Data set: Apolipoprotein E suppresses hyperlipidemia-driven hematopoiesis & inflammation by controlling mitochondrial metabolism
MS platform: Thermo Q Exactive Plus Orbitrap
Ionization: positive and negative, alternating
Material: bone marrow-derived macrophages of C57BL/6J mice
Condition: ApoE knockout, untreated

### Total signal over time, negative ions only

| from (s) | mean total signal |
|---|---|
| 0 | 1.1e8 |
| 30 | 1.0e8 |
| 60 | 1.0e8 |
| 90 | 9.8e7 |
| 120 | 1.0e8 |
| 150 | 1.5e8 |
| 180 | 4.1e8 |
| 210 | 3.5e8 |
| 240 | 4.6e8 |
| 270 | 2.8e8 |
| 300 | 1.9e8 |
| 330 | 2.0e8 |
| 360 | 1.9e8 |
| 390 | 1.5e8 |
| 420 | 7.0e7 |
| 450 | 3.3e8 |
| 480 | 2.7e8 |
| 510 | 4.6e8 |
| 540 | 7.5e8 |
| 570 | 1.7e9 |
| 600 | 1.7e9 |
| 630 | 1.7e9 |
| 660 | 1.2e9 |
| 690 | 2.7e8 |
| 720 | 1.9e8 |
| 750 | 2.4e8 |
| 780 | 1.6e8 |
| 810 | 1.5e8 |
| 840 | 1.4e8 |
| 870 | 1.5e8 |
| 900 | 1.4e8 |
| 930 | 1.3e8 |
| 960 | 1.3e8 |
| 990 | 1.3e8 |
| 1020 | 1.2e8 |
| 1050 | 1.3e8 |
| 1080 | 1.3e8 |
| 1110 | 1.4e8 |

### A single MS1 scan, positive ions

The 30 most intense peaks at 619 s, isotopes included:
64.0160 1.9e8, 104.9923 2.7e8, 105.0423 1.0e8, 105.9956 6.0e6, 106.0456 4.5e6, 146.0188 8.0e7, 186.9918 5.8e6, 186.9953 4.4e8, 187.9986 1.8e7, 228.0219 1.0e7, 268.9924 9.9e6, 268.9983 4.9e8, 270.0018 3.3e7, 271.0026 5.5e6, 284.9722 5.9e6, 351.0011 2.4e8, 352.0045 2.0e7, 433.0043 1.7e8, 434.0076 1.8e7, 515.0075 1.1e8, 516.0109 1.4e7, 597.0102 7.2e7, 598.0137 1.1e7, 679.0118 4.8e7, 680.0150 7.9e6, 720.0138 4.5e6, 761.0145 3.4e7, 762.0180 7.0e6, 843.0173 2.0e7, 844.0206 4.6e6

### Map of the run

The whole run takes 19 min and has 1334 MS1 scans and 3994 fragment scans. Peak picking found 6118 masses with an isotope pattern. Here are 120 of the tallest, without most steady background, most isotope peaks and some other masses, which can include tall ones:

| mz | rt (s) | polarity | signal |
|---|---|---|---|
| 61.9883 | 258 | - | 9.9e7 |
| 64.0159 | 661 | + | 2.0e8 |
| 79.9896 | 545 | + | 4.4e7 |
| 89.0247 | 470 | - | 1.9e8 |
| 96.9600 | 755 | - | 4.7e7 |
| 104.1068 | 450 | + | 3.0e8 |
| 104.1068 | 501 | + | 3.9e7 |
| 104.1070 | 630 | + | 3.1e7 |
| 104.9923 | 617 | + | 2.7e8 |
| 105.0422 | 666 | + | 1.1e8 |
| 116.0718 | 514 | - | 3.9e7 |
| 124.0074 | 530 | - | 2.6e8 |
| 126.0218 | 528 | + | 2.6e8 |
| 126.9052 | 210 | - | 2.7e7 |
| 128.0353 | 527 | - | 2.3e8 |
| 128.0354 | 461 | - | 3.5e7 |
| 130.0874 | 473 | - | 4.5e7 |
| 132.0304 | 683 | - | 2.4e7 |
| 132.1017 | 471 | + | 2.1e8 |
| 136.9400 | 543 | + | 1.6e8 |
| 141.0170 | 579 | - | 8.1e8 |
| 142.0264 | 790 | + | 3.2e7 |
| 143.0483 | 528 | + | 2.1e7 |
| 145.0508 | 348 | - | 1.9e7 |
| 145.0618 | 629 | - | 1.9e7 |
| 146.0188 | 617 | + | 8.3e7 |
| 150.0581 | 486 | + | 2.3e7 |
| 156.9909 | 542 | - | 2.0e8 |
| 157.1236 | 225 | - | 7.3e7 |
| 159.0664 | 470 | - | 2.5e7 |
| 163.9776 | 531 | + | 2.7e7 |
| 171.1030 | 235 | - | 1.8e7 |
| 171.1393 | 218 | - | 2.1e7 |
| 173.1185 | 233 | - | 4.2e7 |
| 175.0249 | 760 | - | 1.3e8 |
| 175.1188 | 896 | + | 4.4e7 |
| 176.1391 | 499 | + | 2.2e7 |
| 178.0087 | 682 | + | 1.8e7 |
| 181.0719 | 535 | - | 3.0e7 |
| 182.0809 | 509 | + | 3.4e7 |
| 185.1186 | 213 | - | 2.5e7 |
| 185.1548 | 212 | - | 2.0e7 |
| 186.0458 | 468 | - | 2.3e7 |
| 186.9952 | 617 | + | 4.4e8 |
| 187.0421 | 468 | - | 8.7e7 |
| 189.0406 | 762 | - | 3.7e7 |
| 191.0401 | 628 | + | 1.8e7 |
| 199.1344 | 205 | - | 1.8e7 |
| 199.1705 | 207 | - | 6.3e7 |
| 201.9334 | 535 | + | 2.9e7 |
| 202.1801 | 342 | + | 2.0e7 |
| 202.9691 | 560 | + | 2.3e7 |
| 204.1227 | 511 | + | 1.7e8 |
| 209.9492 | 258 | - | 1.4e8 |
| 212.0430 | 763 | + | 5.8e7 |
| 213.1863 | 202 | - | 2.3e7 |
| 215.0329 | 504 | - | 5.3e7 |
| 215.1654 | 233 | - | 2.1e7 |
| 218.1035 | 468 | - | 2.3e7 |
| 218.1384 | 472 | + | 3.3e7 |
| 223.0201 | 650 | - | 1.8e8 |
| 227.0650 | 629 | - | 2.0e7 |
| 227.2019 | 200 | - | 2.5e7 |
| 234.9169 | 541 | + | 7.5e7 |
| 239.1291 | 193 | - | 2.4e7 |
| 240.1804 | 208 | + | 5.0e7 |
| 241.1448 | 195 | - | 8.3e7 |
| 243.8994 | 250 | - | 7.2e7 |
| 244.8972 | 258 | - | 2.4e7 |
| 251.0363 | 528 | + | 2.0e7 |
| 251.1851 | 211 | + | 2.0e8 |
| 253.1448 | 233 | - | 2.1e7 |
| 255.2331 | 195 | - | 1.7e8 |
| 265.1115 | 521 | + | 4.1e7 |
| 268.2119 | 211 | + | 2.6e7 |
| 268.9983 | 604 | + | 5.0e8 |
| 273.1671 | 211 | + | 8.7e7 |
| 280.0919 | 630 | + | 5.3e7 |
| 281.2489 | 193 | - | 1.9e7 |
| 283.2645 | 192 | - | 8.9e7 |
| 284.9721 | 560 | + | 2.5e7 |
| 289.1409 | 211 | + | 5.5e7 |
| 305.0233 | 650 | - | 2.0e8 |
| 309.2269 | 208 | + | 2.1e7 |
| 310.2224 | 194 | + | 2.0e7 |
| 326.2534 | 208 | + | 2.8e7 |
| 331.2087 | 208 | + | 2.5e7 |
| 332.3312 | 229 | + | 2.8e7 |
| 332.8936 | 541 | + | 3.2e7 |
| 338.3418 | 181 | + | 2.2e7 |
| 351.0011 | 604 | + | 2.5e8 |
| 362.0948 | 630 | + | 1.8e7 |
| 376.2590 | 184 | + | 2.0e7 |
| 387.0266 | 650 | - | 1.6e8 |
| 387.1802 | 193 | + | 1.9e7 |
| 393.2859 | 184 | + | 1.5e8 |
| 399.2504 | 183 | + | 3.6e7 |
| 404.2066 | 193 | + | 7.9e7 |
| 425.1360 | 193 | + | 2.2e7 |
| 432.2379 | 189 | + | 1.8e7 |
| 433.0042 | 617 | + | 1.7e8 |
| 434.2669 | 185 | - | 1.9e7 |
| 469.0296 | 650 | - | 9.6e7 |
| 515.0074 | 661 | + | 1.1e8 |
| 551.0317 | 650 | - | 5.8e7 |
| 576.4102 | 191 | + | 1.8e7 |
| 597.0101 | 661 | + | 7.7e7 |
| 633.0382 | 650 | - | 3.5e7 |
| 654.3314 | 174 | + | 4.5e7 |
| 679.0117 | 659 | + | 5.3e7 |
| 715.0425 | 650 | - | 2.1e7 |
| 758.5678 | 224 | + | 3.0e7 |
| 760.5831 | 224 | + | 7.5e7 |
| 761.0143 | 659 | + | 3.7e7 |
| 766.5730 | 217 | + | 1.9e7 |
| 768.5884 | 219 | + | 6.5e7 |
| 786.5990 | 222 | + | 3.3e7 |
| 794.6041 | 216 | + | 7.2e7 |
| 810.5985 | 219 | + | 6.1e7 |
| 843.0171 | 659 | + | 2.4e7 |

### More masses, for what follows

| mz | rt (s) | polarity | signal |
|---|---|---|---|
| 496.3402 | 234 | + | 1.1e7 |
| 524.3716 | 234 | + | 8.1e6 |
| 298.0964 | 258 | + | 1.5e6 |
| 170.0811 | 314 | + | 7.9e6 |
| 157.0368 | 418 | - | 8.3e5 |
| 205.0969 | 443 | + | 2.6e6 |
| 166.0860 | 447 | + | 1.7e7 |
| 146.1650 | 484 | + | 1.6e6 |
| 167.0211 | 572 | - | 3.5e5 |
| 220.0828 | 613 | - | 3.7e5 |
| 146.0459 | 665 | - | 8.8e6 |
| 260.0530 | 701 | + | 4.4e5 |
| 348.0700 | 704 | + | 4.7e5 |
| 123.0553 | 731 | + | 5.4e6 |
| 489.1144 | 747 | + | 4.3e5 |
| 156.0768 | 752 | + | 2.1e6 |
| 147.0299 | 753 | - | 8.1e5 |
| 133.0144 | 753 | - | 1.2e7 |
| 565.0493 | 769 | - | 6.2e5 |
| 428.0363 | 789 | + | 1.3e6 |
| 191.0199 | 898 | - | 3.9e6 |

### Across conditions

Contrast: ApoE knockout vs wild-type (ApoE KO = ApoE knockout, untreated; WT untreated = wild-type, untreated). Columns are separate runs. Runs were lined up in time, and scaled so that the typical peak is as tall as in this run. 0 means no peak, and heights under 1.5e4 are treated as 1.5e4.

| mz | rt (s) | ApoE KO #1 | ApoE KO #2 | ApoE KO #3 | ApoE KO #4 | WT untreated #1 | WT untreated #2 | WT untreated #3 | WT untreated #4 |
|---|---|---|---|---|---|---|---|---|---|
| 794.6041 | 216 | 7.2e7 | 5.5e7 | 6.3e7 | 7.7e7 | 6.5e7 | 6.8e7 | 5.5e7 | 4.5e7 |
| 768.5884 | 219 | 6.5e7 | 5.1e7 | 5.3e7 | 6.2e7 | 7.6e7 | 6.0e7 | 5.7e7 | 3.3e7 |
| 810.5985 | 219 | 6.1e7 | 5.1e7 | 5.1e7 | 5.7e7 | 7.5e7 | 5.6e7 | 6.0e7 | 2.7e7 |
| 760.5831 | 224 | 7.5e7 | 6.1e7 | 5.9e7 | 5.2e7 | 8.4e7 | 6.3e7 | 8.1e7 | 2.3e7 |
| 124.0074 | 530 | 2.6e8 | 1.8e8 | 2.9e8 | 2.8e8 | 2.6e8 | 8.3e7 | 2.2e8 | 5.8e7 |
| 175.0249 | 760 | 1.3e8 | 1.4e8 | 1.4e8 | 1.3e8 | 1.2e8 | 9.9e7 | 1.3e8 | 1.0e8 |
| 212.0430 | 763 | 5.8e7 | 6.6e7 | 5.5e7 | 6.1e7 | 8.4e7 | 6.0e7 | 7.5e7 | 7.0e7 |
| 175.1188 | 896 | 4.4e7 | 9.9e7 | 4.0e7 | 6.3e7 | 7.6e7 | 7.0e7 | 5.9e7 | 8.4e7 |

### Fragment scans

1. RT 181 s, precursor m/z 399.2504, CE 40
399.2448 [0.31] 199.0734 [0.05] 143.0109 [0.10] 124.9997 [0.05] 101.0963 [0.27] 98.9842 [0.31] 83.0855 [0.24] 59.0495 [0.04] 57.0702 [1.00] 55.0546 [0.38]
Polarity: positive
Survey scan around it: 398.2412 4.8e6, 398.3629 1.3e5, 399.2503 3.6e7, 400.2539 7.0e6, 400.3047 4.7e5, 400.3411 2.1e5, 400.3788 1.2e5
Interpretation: Tri(butoxyethyl)phosphate, C18H39O7P, [M+H]+, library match (level 2). SMILES CCCCOCCOP(=O)(OCCOCCCC)OCCOCCCC No standard was run, so an isomer is possible. (Organic acids and derivatives / Organic phosphoric acids and derivatives).
Fragment ions:
- 55.0546: C4H7+
- 57.0702: C4H9+
- 59.0495: C3H7O+
- 83.0855: C6H11+
- 98.9842: H4O4P+
- 101.0963: C6H13O+
- 124.9997: C2H6O4P+
- 143.0109: C2H8O5P+
- 199.0734: C6H16O5P+

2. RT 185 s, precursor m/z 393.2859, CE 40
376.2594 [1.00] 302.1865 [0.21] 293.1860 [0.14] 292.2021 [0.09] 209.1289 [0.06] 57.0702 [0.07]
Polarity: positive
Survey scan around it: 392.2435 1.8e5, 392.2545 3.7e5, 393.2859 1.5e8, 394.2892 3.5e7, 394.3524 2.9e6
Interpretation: Tentatively CC(C)(C)C(=O)Nc1cc(NC(=O)C(C)(C)C)cc(NC(=O)C(C)(C)C)c1 (C21H33N3O3, [M+NH4]+). (p = 0.65). Likely class: Benzene and substituted derivatives.
Fragment ions:
- 57.0702: C4H9+
- 209.1289: C11H17N2O2+ (C10H20N2O lost)
- 292.2021: C16H26N3O2+ (C5H11NO lost)
- 293.1860: C16H25N2O3+ (C5H12N2 lost)
- 376.2594: C21H34N3O3+ (NH3 lost)
Possible structures for C21H33N3O3 [M+NH4]+ (probability):
- CC(C)(C)C(=O)Nc1cc(NC(=O)C(C)(C)C)cc(NC(=O)C(C)(C)C)c1 0.65
- N-[3,5-bis(2-methylbutanoylamino)phenyl]-2-methylbutanamide, CCC(C)C(=O)Nc1cc(NC(=O)C(C)CC)cc(NC(=O)C(C)CC)c1 0.05
- not listed 0.30

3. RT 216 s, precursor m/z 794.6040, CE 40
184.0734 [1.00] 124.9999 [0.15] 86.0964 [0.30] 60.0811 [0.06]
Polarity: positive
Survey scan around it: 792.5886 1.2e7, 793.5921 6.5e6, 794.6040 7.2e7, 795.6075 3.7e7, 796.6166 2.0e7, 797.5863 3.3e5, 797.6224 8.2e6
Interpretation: ether phosphatidylcholine; PC O-38:5; C46H84NO7P; [M+H]+.
Fragment ions:
- 60.0811: C3H10N+
- 86.0964: C5H12N+
- 124.9999: C2H6O4P+
- 184.0734: C5H15NO4P+

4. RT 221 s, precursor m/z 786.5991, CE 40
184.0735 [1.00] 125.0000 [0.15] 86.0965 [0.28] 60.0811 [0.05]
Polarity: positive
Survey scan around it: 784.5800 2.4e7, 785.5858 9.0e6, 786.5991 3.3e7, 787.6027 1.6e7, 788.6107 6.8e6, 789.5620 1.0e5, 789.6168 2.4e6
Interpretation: Fragments are those of a phosphatidylcholine. Mass fits PC 36:2, C44H84NO8P, as [M+H]+. Only the total of carbons and double bonds is known.
Fragment ions:
- 60.0811: C3H10N+
- 86.0965: C5H12N+
- 125.0000: C2H6O4P+
- 184.0735: C5H15NO4P+

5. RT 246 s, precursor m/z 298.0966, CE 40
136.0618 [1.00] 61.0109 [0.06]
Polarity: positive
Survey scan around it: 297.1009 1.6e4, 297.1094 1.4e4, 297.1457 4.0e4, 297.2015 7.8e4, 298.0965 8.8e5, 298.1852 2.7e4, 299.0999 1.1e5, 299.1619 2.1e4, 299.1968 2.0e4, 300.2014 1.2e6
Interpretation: 5'-methylthioadenosine, C11H15N5O3S, [M+H]+, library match (level 2). SMILES c1(N)ncnc2c1ncn2C1OC(CSC)C(O)C1O. Belongs to Nucleosides, nucleotides, and analogues / 5-deoxyribonucleosides.
Fragment ions:
- 61.0109: C2H5S+
- 136.0618: C5H6N5+ protonated adenine

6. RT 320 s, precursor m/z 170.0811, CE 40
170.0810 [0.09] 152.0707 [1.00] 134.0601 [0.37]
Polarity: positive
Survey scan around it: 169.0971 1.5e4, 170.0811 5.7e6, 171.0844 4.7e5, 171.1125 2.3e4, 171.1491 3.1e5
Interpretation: Likely pyridoxine, Cc1ncc(CO)c(CO)c1O or a close isomer (C8H11NO3, [M+H]+). (p = 0.85). Likely class: Pyridines and derivatives.
Fragment ions:
- 134.0601: C8H8NO+ (2 H2O lost)
- 152.0707: C8H10NO2+ (H2O lost)
- 170.0810: precursor
Possible structures for C8H11NO3 [M+H]+ (probability):
- pyridoxine, Cc1ncc(CO)c(CO)c1O 0.46
- not listed 0.54

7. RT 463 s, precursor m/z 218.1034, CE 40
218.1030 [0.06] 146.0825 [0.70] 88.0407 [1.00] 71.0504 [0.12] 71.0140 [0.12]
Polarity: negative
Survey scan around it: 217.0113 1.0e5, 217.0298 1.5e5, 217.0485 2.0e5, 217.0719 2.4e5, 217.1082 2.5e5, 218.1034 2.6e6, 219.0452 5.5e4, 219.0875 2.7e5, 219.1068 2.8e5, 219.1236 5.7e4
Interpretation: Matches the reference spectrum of pantothenic acid. Formula C9H17NO5, ion [M-H]-, structure C(O)(C(=O)NCCC(=O)O)C(C)(C)CO. Isomers are not excluded. Class: Organooxygen compounds.
Fragment ions:
- 71.0140: C3H3O2- (C6H13NO3 lost)
- 71.0504: C4H7O- (C5H9NO4 lost)
- 88.0407: C3H6NO2- (C6H10O3 lost)
- 146.0825: C6H12NO3- (C3H4O2 lost)
- 218.1030: precursor

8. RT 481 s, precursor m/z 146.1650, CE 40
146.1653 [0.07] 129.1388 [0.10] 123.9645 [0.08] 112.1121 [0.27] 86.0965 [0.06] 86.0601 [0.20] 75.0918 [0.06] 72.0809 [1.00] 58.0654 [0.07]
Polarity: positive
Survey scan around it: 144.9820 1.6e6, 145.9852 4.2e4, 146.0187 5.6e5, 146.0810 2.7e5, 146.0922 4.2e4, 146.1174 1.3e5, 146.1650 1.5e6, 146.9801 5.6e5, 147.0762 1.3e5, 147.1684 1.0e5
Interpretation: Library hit: spermidine; C7H19N3; [M+H]+; NCCCCNCCCN. No standard was run, so an isomer is possible. (Organic nitrogen compounds / Organonitrogen compounds).
Fragment ions:
- 58.0654: C3H8N+ (C4H12N2 lost)
- 72.0809: C4H10N+ (C3H10N2 lost)
- 75.0918: C3H11N2+ (C4H9N lost)
- 129.1388: C7H17N2+ (NH3 lost)
- 146.1653: precursor

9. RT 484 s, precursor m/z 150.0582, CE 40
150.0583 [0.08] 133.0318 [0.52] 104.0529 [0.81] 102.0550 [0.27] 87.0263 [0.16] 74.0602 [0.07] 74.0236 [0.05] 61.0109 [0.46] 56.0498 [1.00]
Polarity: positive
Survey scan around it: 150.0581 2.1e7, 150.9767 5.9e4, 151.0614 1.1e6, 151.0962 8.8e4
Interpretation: Putatively Methionine (C5H11NO2S, [M+H]+): CSCCC(N)C(=O)O. (Carboxylic acids and derivatives).
Fragment ions:
- 56.0498: C3H6N+ (C2H6O2S lost)
- 61.0109: C2H5S+ (C3H7NO2 lost)
- 74.0236: C2H4NO2+ (C3H8S lost)
- 74.0602: C3H8NO+ (C2H4OS lost)
- 87.0263: C4H7S+ (CH5NO2 lost)
- 102.0550: C4H8NO2+ (CH4S lost)
- 104.0529: C4H10NS+ (CH2O2 lost)
- 133.0318: C5H9O2S+ (NH3 lost)
- 150.0583: precursor

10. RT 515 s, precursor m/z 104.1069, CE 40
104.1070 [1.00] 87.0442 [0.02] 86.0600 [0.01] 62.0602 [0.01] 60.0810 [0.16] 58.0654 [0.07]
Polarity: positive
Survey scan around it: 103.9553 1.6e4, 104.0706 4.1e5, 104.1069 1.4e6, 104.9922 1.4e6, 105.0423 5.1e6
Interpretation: Tentatively Choline, C[N+](C)(C)CCO (C5H14NO, [M]+). (p = 0.70). Likely class: Organonitrogen compounds.
Fragment ions:
- 58.0654: C3H8N+ (C2H6O lost)
- 60.0810: C3H10N+ (C2H4O lost)
- 62.0602: C2H8NO+ (C3H6 lost)
- 104.1070: precursor
Possible structures for C5H14NO [M]+ (probability):
- Choline, C[N+](C)(C)CCO 0.70
- not listed 0.30

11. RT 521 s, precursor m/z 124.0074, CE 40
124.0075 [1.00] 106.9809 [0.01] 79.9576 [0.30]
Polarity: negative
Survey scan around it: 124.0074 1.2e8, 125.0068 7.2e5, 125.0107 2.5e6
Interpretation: C2H7NO3S, seen as [M-H]-; assigned to Taurine, NCCS(=O)(=O)O. (p = 0.97). Likely class: Organic sulfonic acids and derivatives.
Fragment ions:
- 106.9809: C2H3O3S- (NH3 lost)
- 124.0075: precursor
Possible structures for C2H7NO3S [M-H]- (probability):
- Taurine, NCCS(=O)(=O)O 0.97
- not listed 0.03

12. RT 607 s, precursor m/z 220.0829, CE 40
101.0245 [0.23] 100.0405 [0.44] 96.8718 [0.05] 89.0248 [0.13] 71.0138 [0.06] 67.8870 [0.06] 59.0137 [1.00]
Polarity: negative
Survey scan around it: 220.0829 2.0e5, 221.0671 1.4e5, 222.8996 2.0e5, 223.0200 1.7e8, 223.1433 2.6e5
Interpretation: N-acetylglucosamine, C8H15NO6, [M-H]-, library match (level 2). SMILES CC(=O)NC1C(O)OC(CO)C(O)C1O Alternative with the same formula: N-Acetyl-D-Mannosamine (CC(=O)NC(C=O)C(O)C(O)C(O)CO). (Organooxygen compounds).
Fragment ions:
- 59.0137: C2H3O2- (C6H11NO4 lost)
- 89.0248: C3H5O3- (C5H9NO3 lost)
- 100.0405: C4H6NO2- (C4H8O4 lost)
- 101.0245: C4H5O3- (C4H9NO3 lost)

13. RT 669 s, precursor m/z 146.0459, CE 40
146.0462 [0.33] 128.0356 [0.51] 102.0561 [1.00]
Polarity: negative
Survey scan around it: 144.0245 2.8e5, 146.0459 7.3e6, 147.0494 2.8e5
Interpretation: C5H9NO4, seen as [M-H]-; assigned to glutamic acid, NC(CCC(=O)O)C(=O)O. (p = 0.96). Likely class: Carboxylic acids and derivatives.
Fragment ions:
- 102.0561: C4H8NO2- (CO2 lost)
- 128.0356: C5H6NO3- (H2O lost)
- 146.0462: precursor
Possible structures for C5H9NO4 [M-H]- (probability):
- glutamic acid, NC(CCC(=O)O)C(=O)O 0.96
- not listed 0.04

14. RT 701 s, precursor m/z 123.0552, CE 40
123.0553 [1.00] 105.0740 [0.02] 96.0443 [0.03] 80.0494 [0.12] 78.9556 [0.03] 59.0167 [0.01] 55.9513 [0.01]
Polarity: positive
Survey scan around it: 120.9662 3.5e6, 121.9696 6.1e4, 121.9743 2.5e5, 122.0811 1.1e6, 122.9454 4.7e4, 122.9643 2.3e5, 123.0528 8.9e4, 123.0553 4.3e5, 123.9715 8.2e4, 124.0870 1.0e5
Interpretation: C6H6N2O, seen as [M+H]+; assigned to Nicotinamide, NC(=O)c1cccnc1. (p = 0.91). Likely class: Pyridines and derivatives.
Fragment ions:
- 80.0494: C5H6N+ (HNCO lost)
- 96.0443: C5H6NO+ (HCN lost)
- 123.0553: precursor
Possible structures for C6H6N2O [M+H]+ (probability):
- Nicotinamide, NC(=O)c1cccnc1 0.91
- not listed 0.09

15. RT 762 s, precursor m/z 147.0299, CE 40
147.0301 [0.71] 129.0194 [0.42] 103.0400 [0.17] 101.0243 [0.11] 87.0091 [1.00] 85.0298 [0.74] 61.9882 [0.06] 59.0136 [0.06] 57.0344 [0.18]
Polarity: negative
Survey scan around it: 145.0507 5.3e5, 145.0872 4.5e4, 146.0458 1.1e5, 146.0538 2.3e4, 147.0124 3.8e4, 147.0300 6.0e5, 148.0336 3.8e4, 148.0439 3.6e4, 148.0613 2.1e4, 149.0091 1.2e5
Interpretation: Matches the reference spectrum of Citramalic acid. Formula C5H8O5, ion [M-H]-, structure CC(O)(CC(=O)O)C(=O)O. (Lipids and lipid-like molecules > Fatty Acyls).
Fragment ions:
- 57.0344: C3H5O- (C2H2O4 lost)
- 59.0136: C2H3O2- acetate or sugar cross-ring ion
- 85.0298: C4H5O2- (CH2O3 lost)
- 87.0091: C3H3O3- (C2H4O2 lost)
- 101.0243: C4H5O3- (CH2O2 lost)
- 103.0400: C4H7O3- (CO2 lost)
- 129.0194: C5H5O4- (H2O lost)
- 147.0301: precursor

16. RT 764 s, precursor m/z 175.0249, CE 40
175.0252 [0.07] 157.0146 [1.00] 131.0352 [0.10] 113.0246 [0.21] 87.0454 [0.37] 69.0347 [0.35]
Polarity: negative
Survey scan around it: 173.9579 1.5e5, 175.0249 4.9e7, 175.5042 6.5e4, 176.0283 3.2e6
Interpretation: Putatively Tricarballylic acid (C6H8O6, [M-H]-): C(=O)(O)CC(CC(=O)O)C(=O)O Regioisomers cannot be ruled out by MS2. Compound class: Organic acids and derivatives > Carboxylic acids and derivatives.
Fragment ions:
- 69.0347: C4H5O- (C2H2O5 lost)
- 87.0454: C4H7O2- (C2O4 lost)
- 113.0246: C5H5O3- (CH2O3 lost)
- 131.0352: C5H7O4- (CO2 lost)
- 157.0146: C6H5O5- (H2O lost)
- 175.0252: precursor

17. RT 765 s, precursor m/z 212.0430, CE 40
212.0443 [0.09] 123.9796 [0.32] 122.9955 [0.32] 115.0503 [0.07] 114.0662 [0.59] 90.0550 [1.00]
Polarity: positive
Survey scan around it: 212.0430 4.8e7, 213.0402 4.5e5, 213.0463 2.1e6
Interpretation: [M+H]+, C4H10N3O5P, CN(CC(=O)O)C(=N)NP(=O)(O)O, Phosphocreatine [level 2]. (Carboxylic acids and derivatives).
Fragment ions:
- 90.0550: C3H8NO2+ (CH3N2O3P lost)
- 114.0662: C4H8N3O+ (H3PO4 lost)
- 115.0503: C4H7N2O2+ (H4NO3P lost)
- 123.9796: CH3NO4P+ (C3H8N2O lost)
- 212.0443: precursor

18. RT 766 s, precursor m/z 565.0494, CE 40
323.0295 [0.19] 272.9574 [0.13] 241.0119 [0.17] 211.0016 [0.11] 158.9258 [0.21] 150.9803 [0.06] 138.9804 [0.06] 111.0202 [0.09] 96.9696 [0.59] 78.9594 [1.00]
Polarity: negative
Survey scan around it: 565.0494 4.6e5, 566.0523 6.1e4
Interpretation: Uridine diphosphate glucose, C15H24N2O17P2, [M-H]-, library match (level 2). SMILES O=c1nc(O)ccn1C1OC(COP(=O)(O)OP(=O)(O)OC2OC(CO)C(O)C(O)C2O)C(O)C1O Regioisomers cannot be ruled out by MS2. Belongs to Nucleosides, nucleotides, and analogues > Pyrimidine nucleotides.
Fragment ions:
- 78.9594: O3P-
- 96.9696: H2O4P-
- 111.0202: C4H3N2O2-
- 138.9804: C2H4O5P-
- 150.9803: C3H4O5P-
- 211.0016: C5H8O7P-
- 241.0119: C6H10O8P-
- 272.9574: C5H7O9P2-

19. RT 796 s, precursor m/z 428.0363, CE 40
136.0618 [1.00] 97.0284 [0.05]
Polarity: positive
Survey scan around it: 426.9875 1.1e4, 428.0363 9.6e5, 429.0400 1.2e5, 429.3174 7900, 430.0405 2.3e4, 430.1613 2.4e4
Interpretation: Likely Adenosine 5'-diphosphate, Nc1ncnc2c1ncn2C1OC(COP(=O)(O)OP(=O)(O)O)C(O)C1O or a close isomer (C10H15N5O10P2, [M+H]+). (p = 0.81). Likely class: Purine nucleotides.
Fragment ions:
- 97.0284: C5H5O2+
- 136.0618: C5H6N5+
Possible structures for C10H15N5O10P2 [M+H]+ (probability):
- Adenosine 5'-diphosphate, Nc1ncnc2c1ncn2C1OC(COP(=O)(O)OP(=O)(O)O)C(O)C1O 0.46
- Adenosine 3',5'-diphosphate, Nc1ncnc2c1ncn2C1OC(COP(=O)(O)O)C(OP(=O)(O)O)C1O 0.06
- not listed 0.48

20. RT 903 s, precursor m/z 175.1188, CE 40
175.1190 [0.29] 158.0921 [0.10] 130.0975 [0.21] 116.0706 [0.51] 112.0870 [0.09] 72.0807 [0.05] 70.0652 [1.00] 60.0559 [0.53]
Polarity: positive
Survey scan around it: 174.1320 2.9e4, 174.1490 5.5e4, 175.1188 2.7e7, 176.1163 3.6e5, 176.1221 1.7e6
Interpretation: Putatively Arginine (C6H14N4O2, [M+H]+): N=C(N)NCCCC(N)C(=O)O. Class: Organic acids and derivatives > Carboxylic acids and derivatives.
Fragment ions:
- 70.0652: C4H8N+ (C2H7N3O2 lost)
- 72.0807: C4H10N+ (C2H5N3O2 lost)
- 112.0870: C5H10N3+ (CH5NO2 lost)
- 116.0706: C5H10NO2+ (CH5N3 lost)
- 130.0975: C5H12N3O+ (CH3NO lost)
- 158.0921: C6H12N3O2+ (NH3 lost)
- 175.1190: precursor

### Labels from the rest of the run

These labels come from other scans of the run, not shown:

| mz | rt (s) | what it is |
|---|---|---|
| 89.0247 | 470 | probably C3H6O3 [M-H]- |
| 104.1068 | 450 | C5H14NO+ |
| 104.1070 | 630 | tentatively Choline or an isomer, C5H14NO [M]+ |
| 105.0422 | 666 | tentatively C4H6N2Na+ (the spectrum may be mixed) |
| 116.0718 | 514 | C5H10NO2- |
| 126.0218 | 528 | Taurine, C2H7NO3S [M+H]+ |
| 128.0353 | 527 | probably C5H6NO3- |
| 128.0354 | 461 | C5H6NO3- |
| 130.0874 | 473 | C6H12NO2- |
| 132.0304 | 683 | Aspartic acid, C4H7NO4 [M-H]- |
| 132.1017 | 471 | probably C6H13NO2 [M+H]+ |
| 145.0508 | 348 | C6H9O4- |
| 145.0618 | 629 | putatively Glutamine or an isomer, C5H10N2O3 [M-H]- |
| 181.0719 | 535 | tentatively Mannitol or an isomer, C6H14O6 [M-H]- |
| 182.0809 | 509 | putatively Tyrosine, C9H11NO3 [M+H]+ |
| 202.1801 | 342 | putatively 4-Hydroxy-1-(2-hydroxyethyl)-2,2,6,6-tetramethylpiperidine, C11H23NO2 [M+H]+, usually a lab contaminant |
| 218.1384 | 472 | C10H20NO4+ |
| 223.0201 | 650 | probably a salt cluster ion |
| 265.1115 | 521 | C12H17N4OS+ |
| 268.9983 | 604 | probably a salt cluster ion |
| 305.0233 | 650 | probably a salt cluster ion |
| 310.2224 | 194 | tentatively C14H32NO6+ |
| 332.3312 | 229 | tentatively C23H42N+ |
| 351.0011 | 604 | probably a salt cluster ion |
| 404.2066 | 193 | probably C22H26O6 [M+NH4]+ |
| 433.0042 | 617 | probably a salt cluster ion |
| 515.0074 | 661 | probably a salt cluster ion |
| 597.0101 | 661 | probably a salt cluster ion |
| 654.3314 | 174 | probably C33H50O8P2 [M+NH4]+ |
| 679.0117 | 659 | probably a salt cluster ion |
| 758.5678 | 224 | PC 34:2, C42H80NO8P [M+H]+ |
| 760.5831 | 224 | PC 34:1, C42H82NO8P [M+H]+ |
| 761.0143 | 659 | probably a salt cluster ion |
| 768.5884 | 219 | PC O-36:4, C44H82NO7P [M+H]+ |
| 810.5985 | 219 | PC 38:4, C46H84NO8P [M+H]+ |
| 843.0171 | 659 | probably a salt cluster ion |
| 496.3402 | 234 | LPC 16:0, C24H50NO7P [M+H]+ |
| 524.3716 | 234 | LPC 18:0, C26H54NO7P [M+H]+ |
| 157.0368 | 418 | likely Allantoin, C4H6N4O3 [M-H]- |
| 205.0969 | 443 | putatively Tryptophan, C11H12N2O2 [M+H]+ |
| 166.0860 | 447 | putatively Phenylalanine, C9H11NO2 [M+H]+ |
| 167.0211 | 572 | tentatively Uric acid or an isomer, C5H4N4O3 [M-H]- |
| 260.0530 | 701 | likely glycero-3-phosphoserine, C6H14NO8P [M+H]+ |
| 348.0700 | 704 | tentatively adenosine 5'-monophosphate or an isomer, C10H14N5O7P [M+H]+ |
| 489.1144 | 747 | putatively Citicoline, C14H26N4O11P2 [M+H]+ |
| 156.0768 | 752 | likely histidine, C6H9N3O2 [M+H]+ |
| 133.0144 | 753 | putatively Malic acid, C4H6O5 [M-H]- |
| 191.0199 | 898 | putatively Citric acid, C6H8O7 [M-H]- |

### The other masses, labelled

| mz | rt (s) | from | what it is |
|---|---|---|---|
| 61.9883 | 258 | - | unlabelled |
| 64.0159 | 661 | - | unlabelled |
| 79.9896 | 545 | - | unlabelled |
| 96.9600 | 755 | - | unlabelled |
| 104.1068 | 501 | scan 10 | tentatively Choline, C5H14NO [M]+ |
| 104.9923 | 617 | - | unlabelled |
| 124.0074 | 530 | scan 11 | Taurine, C2H7NO3S [M-H]- |
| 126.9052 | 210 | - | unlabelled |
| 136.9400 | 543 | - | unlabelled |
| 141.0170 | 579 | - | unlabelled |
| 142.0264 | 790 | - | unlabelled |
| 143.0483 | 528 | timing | probably [M+NH4]+ of the molecule that gives 126.0218 (Taurine) |
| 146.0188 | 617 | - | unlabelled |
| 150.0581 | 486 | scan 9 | putatively Methionine, C5H11NO2S [M+H]+ |
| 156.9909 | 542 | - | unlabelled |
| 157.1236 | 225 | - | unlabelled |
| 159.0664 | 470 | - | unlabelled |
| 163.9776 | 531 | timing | probably [M+K]+ of the molecule that gives 126.0218 (Taurine) |
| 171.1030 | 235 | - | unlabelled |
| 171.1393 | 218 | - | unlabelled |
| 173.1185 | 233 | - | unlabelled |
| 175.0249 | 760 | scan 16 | putatively Tricarballylic acid, C6H8O6 [M-H]- |
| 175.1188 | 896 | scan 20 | putatively Arginine, C6H14N4O2 [M+H]+ |
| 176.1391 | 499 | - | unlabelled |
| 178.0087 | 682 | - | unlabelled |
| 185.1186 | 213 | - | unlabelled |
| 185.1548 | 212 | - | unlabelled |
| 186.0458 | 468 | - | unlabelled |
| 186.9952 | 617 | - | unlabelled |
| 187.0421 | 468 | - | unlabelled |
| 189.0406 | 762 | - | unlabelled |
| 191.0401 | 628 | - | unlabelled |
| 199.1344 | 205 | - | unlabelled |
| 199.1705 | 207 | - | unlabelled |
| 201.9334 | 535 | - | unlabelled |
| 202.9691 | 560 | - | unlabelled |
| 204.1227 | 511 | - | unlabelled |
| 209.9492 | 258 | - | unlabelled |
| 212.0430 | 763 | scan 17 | putatively Phosphocreatine, C4H10N3O5P [M+H]+ |
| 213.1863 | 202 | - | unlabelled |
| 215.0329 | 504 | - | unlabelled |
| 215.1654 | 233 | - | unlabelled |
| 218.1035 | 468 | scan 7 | putatively pantothenic acid, C9H17NO5 [M-H]- |
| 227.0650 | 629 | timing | probably [M-H+CH3COONa]- of the molecule that gives 145.0618 (putatively Glutamine or an isomer) |
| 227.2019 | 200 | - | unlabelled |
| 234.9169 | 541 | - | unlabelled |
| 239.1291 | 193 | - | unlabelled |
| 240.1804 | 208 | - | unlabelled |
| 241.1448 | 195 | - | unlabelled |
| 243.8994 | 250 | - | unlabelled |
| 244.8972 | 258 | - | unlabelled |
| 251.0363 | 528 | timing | probably [2M+H]+ of the molecule that gives 126.0218 (Taurine) |
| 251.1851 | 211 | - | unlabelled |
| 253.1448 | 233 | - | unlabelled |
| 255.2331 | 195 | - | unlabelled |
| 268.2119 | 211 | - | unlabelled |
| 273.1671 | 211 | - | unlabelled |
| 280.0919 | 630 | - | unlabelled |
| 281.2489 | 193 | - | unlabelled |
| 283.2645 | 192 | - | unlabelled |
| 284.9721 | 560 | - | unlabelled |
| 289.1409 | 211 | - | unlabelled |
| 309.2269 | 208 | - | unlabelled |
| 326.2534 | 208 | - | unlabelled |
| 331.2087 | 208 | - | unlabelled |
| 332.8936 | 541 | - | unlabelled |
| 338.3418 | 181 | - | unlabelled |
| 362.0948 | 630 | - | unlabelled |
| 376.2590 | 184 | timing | probably [M+H]+ of the molecule that gives 393.2859 (C21H33N3O3), usually a lab contaminant |
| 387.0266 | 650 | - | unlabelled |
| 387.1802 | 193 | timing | probably [M+H]+ of the molecule that gives 404.2066 (C22H26O6) |
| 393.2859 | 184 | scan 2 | tentatively CC(C)(C)C(=O)Nc1cc(NC(=O)C(C)(C)C)cc(NC(=O)C(C)(C)C)c1, C21H33N3O3 [M+NH4]+, usually a lab contaminant |
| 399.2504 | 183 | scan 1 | putatively Tri(butoxyethyl)phosphate, C18H39O7P [M+H]+, usually a lab contaminant |
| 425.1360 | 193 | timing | probably [M+K]+ of the molecule that gives 404.2066 (C22H26O6) |
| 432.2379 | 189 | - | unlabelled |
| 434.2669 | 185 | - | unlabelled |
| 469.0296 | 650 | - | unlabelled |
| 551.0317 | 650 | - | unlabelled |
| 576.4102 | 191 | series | probably a PEG-type polymer or detergent, in a series 44.026 Da apart in neutral mass |
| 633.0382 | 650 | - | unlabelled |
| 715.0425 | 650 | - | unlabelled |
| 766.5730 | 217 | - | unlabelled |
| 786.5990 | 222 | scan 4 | PC 36:2, C44H84NO8P [M+H]+ |
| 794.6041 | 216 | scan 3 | PC O-38:5, C46H84NO7P [M+H]+ |
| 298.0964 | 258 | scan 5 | putatively 5'-methylthioadenosine, C11H15N5O3S [M+H]+ |
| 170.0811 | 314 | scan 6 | likely pyridoxine or an isomer, C8H11NO3 [M+H]+ |
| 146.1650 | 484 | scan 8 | putatively spermidine, C7H19N3 [M+H]+ |
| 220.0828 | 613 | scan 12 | putatively N-acetylglucosamine or an isomer, C8H15NO6 [M-H]- |
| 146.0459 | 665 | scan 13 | glutamic acid, C5H9NO4 [M-H]- |
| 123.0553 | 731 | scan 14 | Nicotinamide, C6H6N2O [M+H]+ |
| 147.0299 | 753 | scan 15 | putatively Citramalic acid, C5H8O5 [M-H]- |
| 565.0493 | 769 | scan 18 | putatively Uridine diphosphate glucose or an isomer, C15H24N2O17P2 [M-H]- |
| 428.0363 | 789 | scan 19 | likely Adenosine 5'-diphosphate or an isomer, C10H15N5O10P2 [M+H]+ |

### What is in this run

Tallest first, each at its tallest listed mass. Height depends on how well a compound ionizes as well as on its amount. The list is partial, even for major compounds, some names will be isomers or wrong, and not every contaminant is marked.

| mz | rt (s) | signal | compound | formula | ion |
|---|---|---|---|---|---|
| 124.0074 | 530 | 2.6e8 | Taurine | C2H7NO3S | [M-H]- |
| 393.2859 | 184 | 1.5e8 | tentatively CC(C)(C)C(=O)Nc1cc(NC(=O)C(C)(C)C)cc(NC(=O)C(C)(C)C)c1, usually a lab contaminant | C21H33N3O3 | [M+NH4]+ |
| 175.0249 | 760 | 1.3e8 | putatively Tricarballylic acid | C6H8O6 | [M-H]- |
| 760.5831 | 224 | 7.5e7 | PC 34:1 | C42H82NO8P | [M+H]+ |
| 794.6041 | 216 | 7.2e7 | PC O-38:5 | C46H84NO7P | [M+H]+ |
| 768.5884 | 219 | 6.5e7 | PC O-36:4 | C44H82NO7P | [M+H]+ |
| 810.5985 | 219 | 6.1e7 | PC 38:4 | C46H84NO8P | [M+H]+ |
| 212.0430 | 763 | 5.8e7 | putatively Phosphocreatine | C4H10N3O5P | [M+H]+ |
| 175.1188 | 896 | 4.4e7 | putatively Arginine | C6H14N4O2 | [M+H]+ |
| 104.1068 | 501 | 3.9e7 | tentatively Choline | C5H14NO | [M]+ |
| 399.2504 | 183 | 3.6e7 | putatively Tri(butoxyethyl)phosphate, usually a lab contaminant | C18H39O7P | [M+H]+ |
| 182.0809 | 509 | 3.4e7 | putatively Tyrosine | C9H11NO3 | [M+H]+ |
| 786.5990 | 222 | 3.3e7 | PC 36:2 | C44H84NO8P | [M+H]+ |
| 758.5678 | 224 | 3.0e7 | PC 34:2 | C42H80NO8P | [M+H]+ |
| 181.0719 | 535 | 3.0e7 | tentatively Mannitol or an isomer | C6H14O6 | [M-H]- |
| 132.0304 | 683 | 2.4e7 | Aspartic acid | C4H7NO4 | [M-H]- |
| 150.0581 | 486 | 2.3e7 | putatively Methionine | C5H11NO2S | [M+H]+ |
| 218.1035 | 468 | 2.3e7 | putatively pantothenic acid | C9H17NO5 | [M-H]- |
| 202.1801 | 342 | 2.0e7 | putatively 4-Hydroxy-1-(2-hydroxyethyl)-2,2,6,6-tetramethylpiperidine, usually a lab contaminant | C11H23NO2 | [M+H]+ |
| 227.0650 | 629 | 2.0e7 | putatively Glutamine or an isomer | C5H10N2O3 | probably [M-H+CH3COONa]- |
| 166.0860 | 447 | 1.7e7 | putatively Phenylalanine | C9H11NO2 | [M+H]+ |
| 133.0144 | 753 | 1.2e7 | putatively Malic acid | C4H6O5 | [M-H]- |
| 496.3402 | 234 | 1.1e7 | LPC 16:0 | C24H50NO7P | [M+H]+ |
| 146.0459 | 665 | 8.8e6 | glutamic acid | C5H9NO4 | [M-H]- |
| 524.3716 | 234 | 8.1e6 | LPC 18:0 | C26H54NO7P | [M+H]+ |
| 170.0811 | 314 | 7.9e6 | likely pyridoxine or an isomer | C8H11NO3 | [M+H]+ |
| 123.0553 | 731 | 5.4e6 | Nicotinamide | C6H6N2O | [M+H]+ |
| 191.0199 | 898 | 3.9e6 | putatively Citric acid | C6H8O7 | [M-H]- |
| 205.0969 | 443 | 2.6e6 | putatively Tryptophan | C11H12N2O2 | [M+H]+ |
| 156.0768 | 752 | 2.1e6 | likely histidine | C6H9N3O2 | [M+H]+ |
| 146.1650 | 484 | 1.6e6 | putatively spermidine | C7H19N3 | [M+H]+ |
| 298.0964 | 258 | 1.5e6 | putatively 5'-methylthioadenosine | C11H15N5O3S | [M+H]+ |
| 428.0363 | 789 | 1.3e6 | likely Adenosine 5'-diphosphate or an isomer | C10H15N5O10P2 | [M+H]+ |
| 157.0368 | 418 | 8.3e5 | likely Allantoin | C4H6N4O3 | [M-H]- |
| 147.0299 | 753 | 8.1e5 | putatively Citramalic acid | C5H8O5 | [M-H]- |
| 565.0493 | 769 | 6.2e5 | putatively Uridine diphosphate glucose or an isomer | C15H24N2O17P2 | [M-H]- |
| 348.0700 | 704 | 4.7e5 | tentatively adenosine 5'-monophosphate or an isomer | C10H14N5O7P | [M+H]+ |
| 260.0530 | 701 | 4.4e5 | likely glycero-3-phosphoserine | C6H14NO8P | [M+H]+ |
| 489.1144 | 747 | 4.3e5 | putatively Citicoline | C14H26N4O11P2 | [M+H]+ |
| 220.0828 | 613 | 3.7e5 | putatively N-acetylglucosamine or an isomer | C8H15NO6 | [M-H]- |
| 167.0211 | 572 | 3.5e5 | tentatively Uric acid or an isomer | C5H4N4O3 | [M-H]- |

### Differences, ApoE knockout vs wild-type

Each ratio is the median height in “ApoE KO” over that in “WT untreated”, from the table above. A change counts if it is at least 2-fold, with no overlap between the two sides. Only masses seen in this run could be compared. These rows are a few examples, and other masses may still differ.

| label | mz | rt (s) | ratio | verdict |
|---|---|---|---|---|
| Taurine, C2H7NO3S [M-H]- | 124.0074 | 530 | 1.8 | no clear change |
| putatively Tricarballylic acid, C6H8O6 [M-H]- | 175.0249 | 760 | 1.2 | no clear change |
| PC O-38:5, C46H84NO7P [M+H]+ | 794.6041 | 216 | 1.1 | no clear change |
| PC O-36:4, C44H82NO7P [M+H]+ | 768.5884 | 219 | 0.98 | no clear change |
| PC 38:4, C46H84NO8P [M+H]+ | 810.5985 | 219 | 0.93 | no clear change |
| PC 34:1, C42H82NO8P [M+H]+ | 760.5831 | 224 | 0.83 | no clear change |
| putatively Phosphocreatine, C4H10N3O5P [M+H]+ | 212.0430 | 763 | 0.82 | no clear change |
| putatively Arginine, C6H14N4O2 [M+H]+ | 175.1188 | 896 | 0.73 | no clear change |

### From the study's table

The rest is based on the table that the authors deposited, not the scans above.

Title: ApoE knockout versus wild-type: polar metabolites in unstimulated mouse bone marrow-derived macrophages

Bone marrow-derived macrophages were differentiated with M-CSF from whole-body ApoE knockout and wild-type C57BL/6J mice and compared without stimulation. Apolipoprotein E is made by macrophages as well as liver. Beyond its role in lipoprotein clearance, it is proposed to restrain inflammation partly by supporting fatty acid oxidation and mitochondrial metabolism.

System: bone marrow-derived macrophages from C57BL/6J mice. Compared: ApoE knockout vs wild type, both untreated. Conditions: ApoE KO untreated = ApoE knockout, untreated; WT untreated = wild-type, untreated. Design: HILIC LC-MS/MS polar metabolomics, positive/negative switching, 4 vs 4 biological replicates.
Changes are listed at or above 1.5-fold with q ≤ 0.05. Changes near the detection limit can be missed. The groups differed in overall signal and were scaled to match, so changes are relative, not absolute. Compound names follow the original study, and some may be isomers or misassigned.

Of 178 compounds tested, 2 were higher and 3 lower in “ApoE KO untreated” than in “WT untreated”.

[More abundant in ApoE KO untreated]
  Isobutyric acid  5.8x, 4/4 agree, q=0.01
  Galactosamine or Glucosamine  3.2x, 4/4 agree, q=0.03

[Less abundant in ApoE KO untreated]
  Deoxyinosine  5.6x, 3/3 agree, q=0.01
  Citric acid or Isocitric acid  2.3x, 4/4 agree, q=0.04

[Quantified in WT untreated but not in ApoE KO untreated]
  Dimethylglycine  4/4 replicates

A handful of metabolites differ. Citrate/isocitrate and deoxyinosine are lower in knockout cells, while isobutyric acid and a hexosamine are higher. Lower citrate fits the idea that ApoE supports TCA cycle activity, but the cells of each genotype came from separate mice.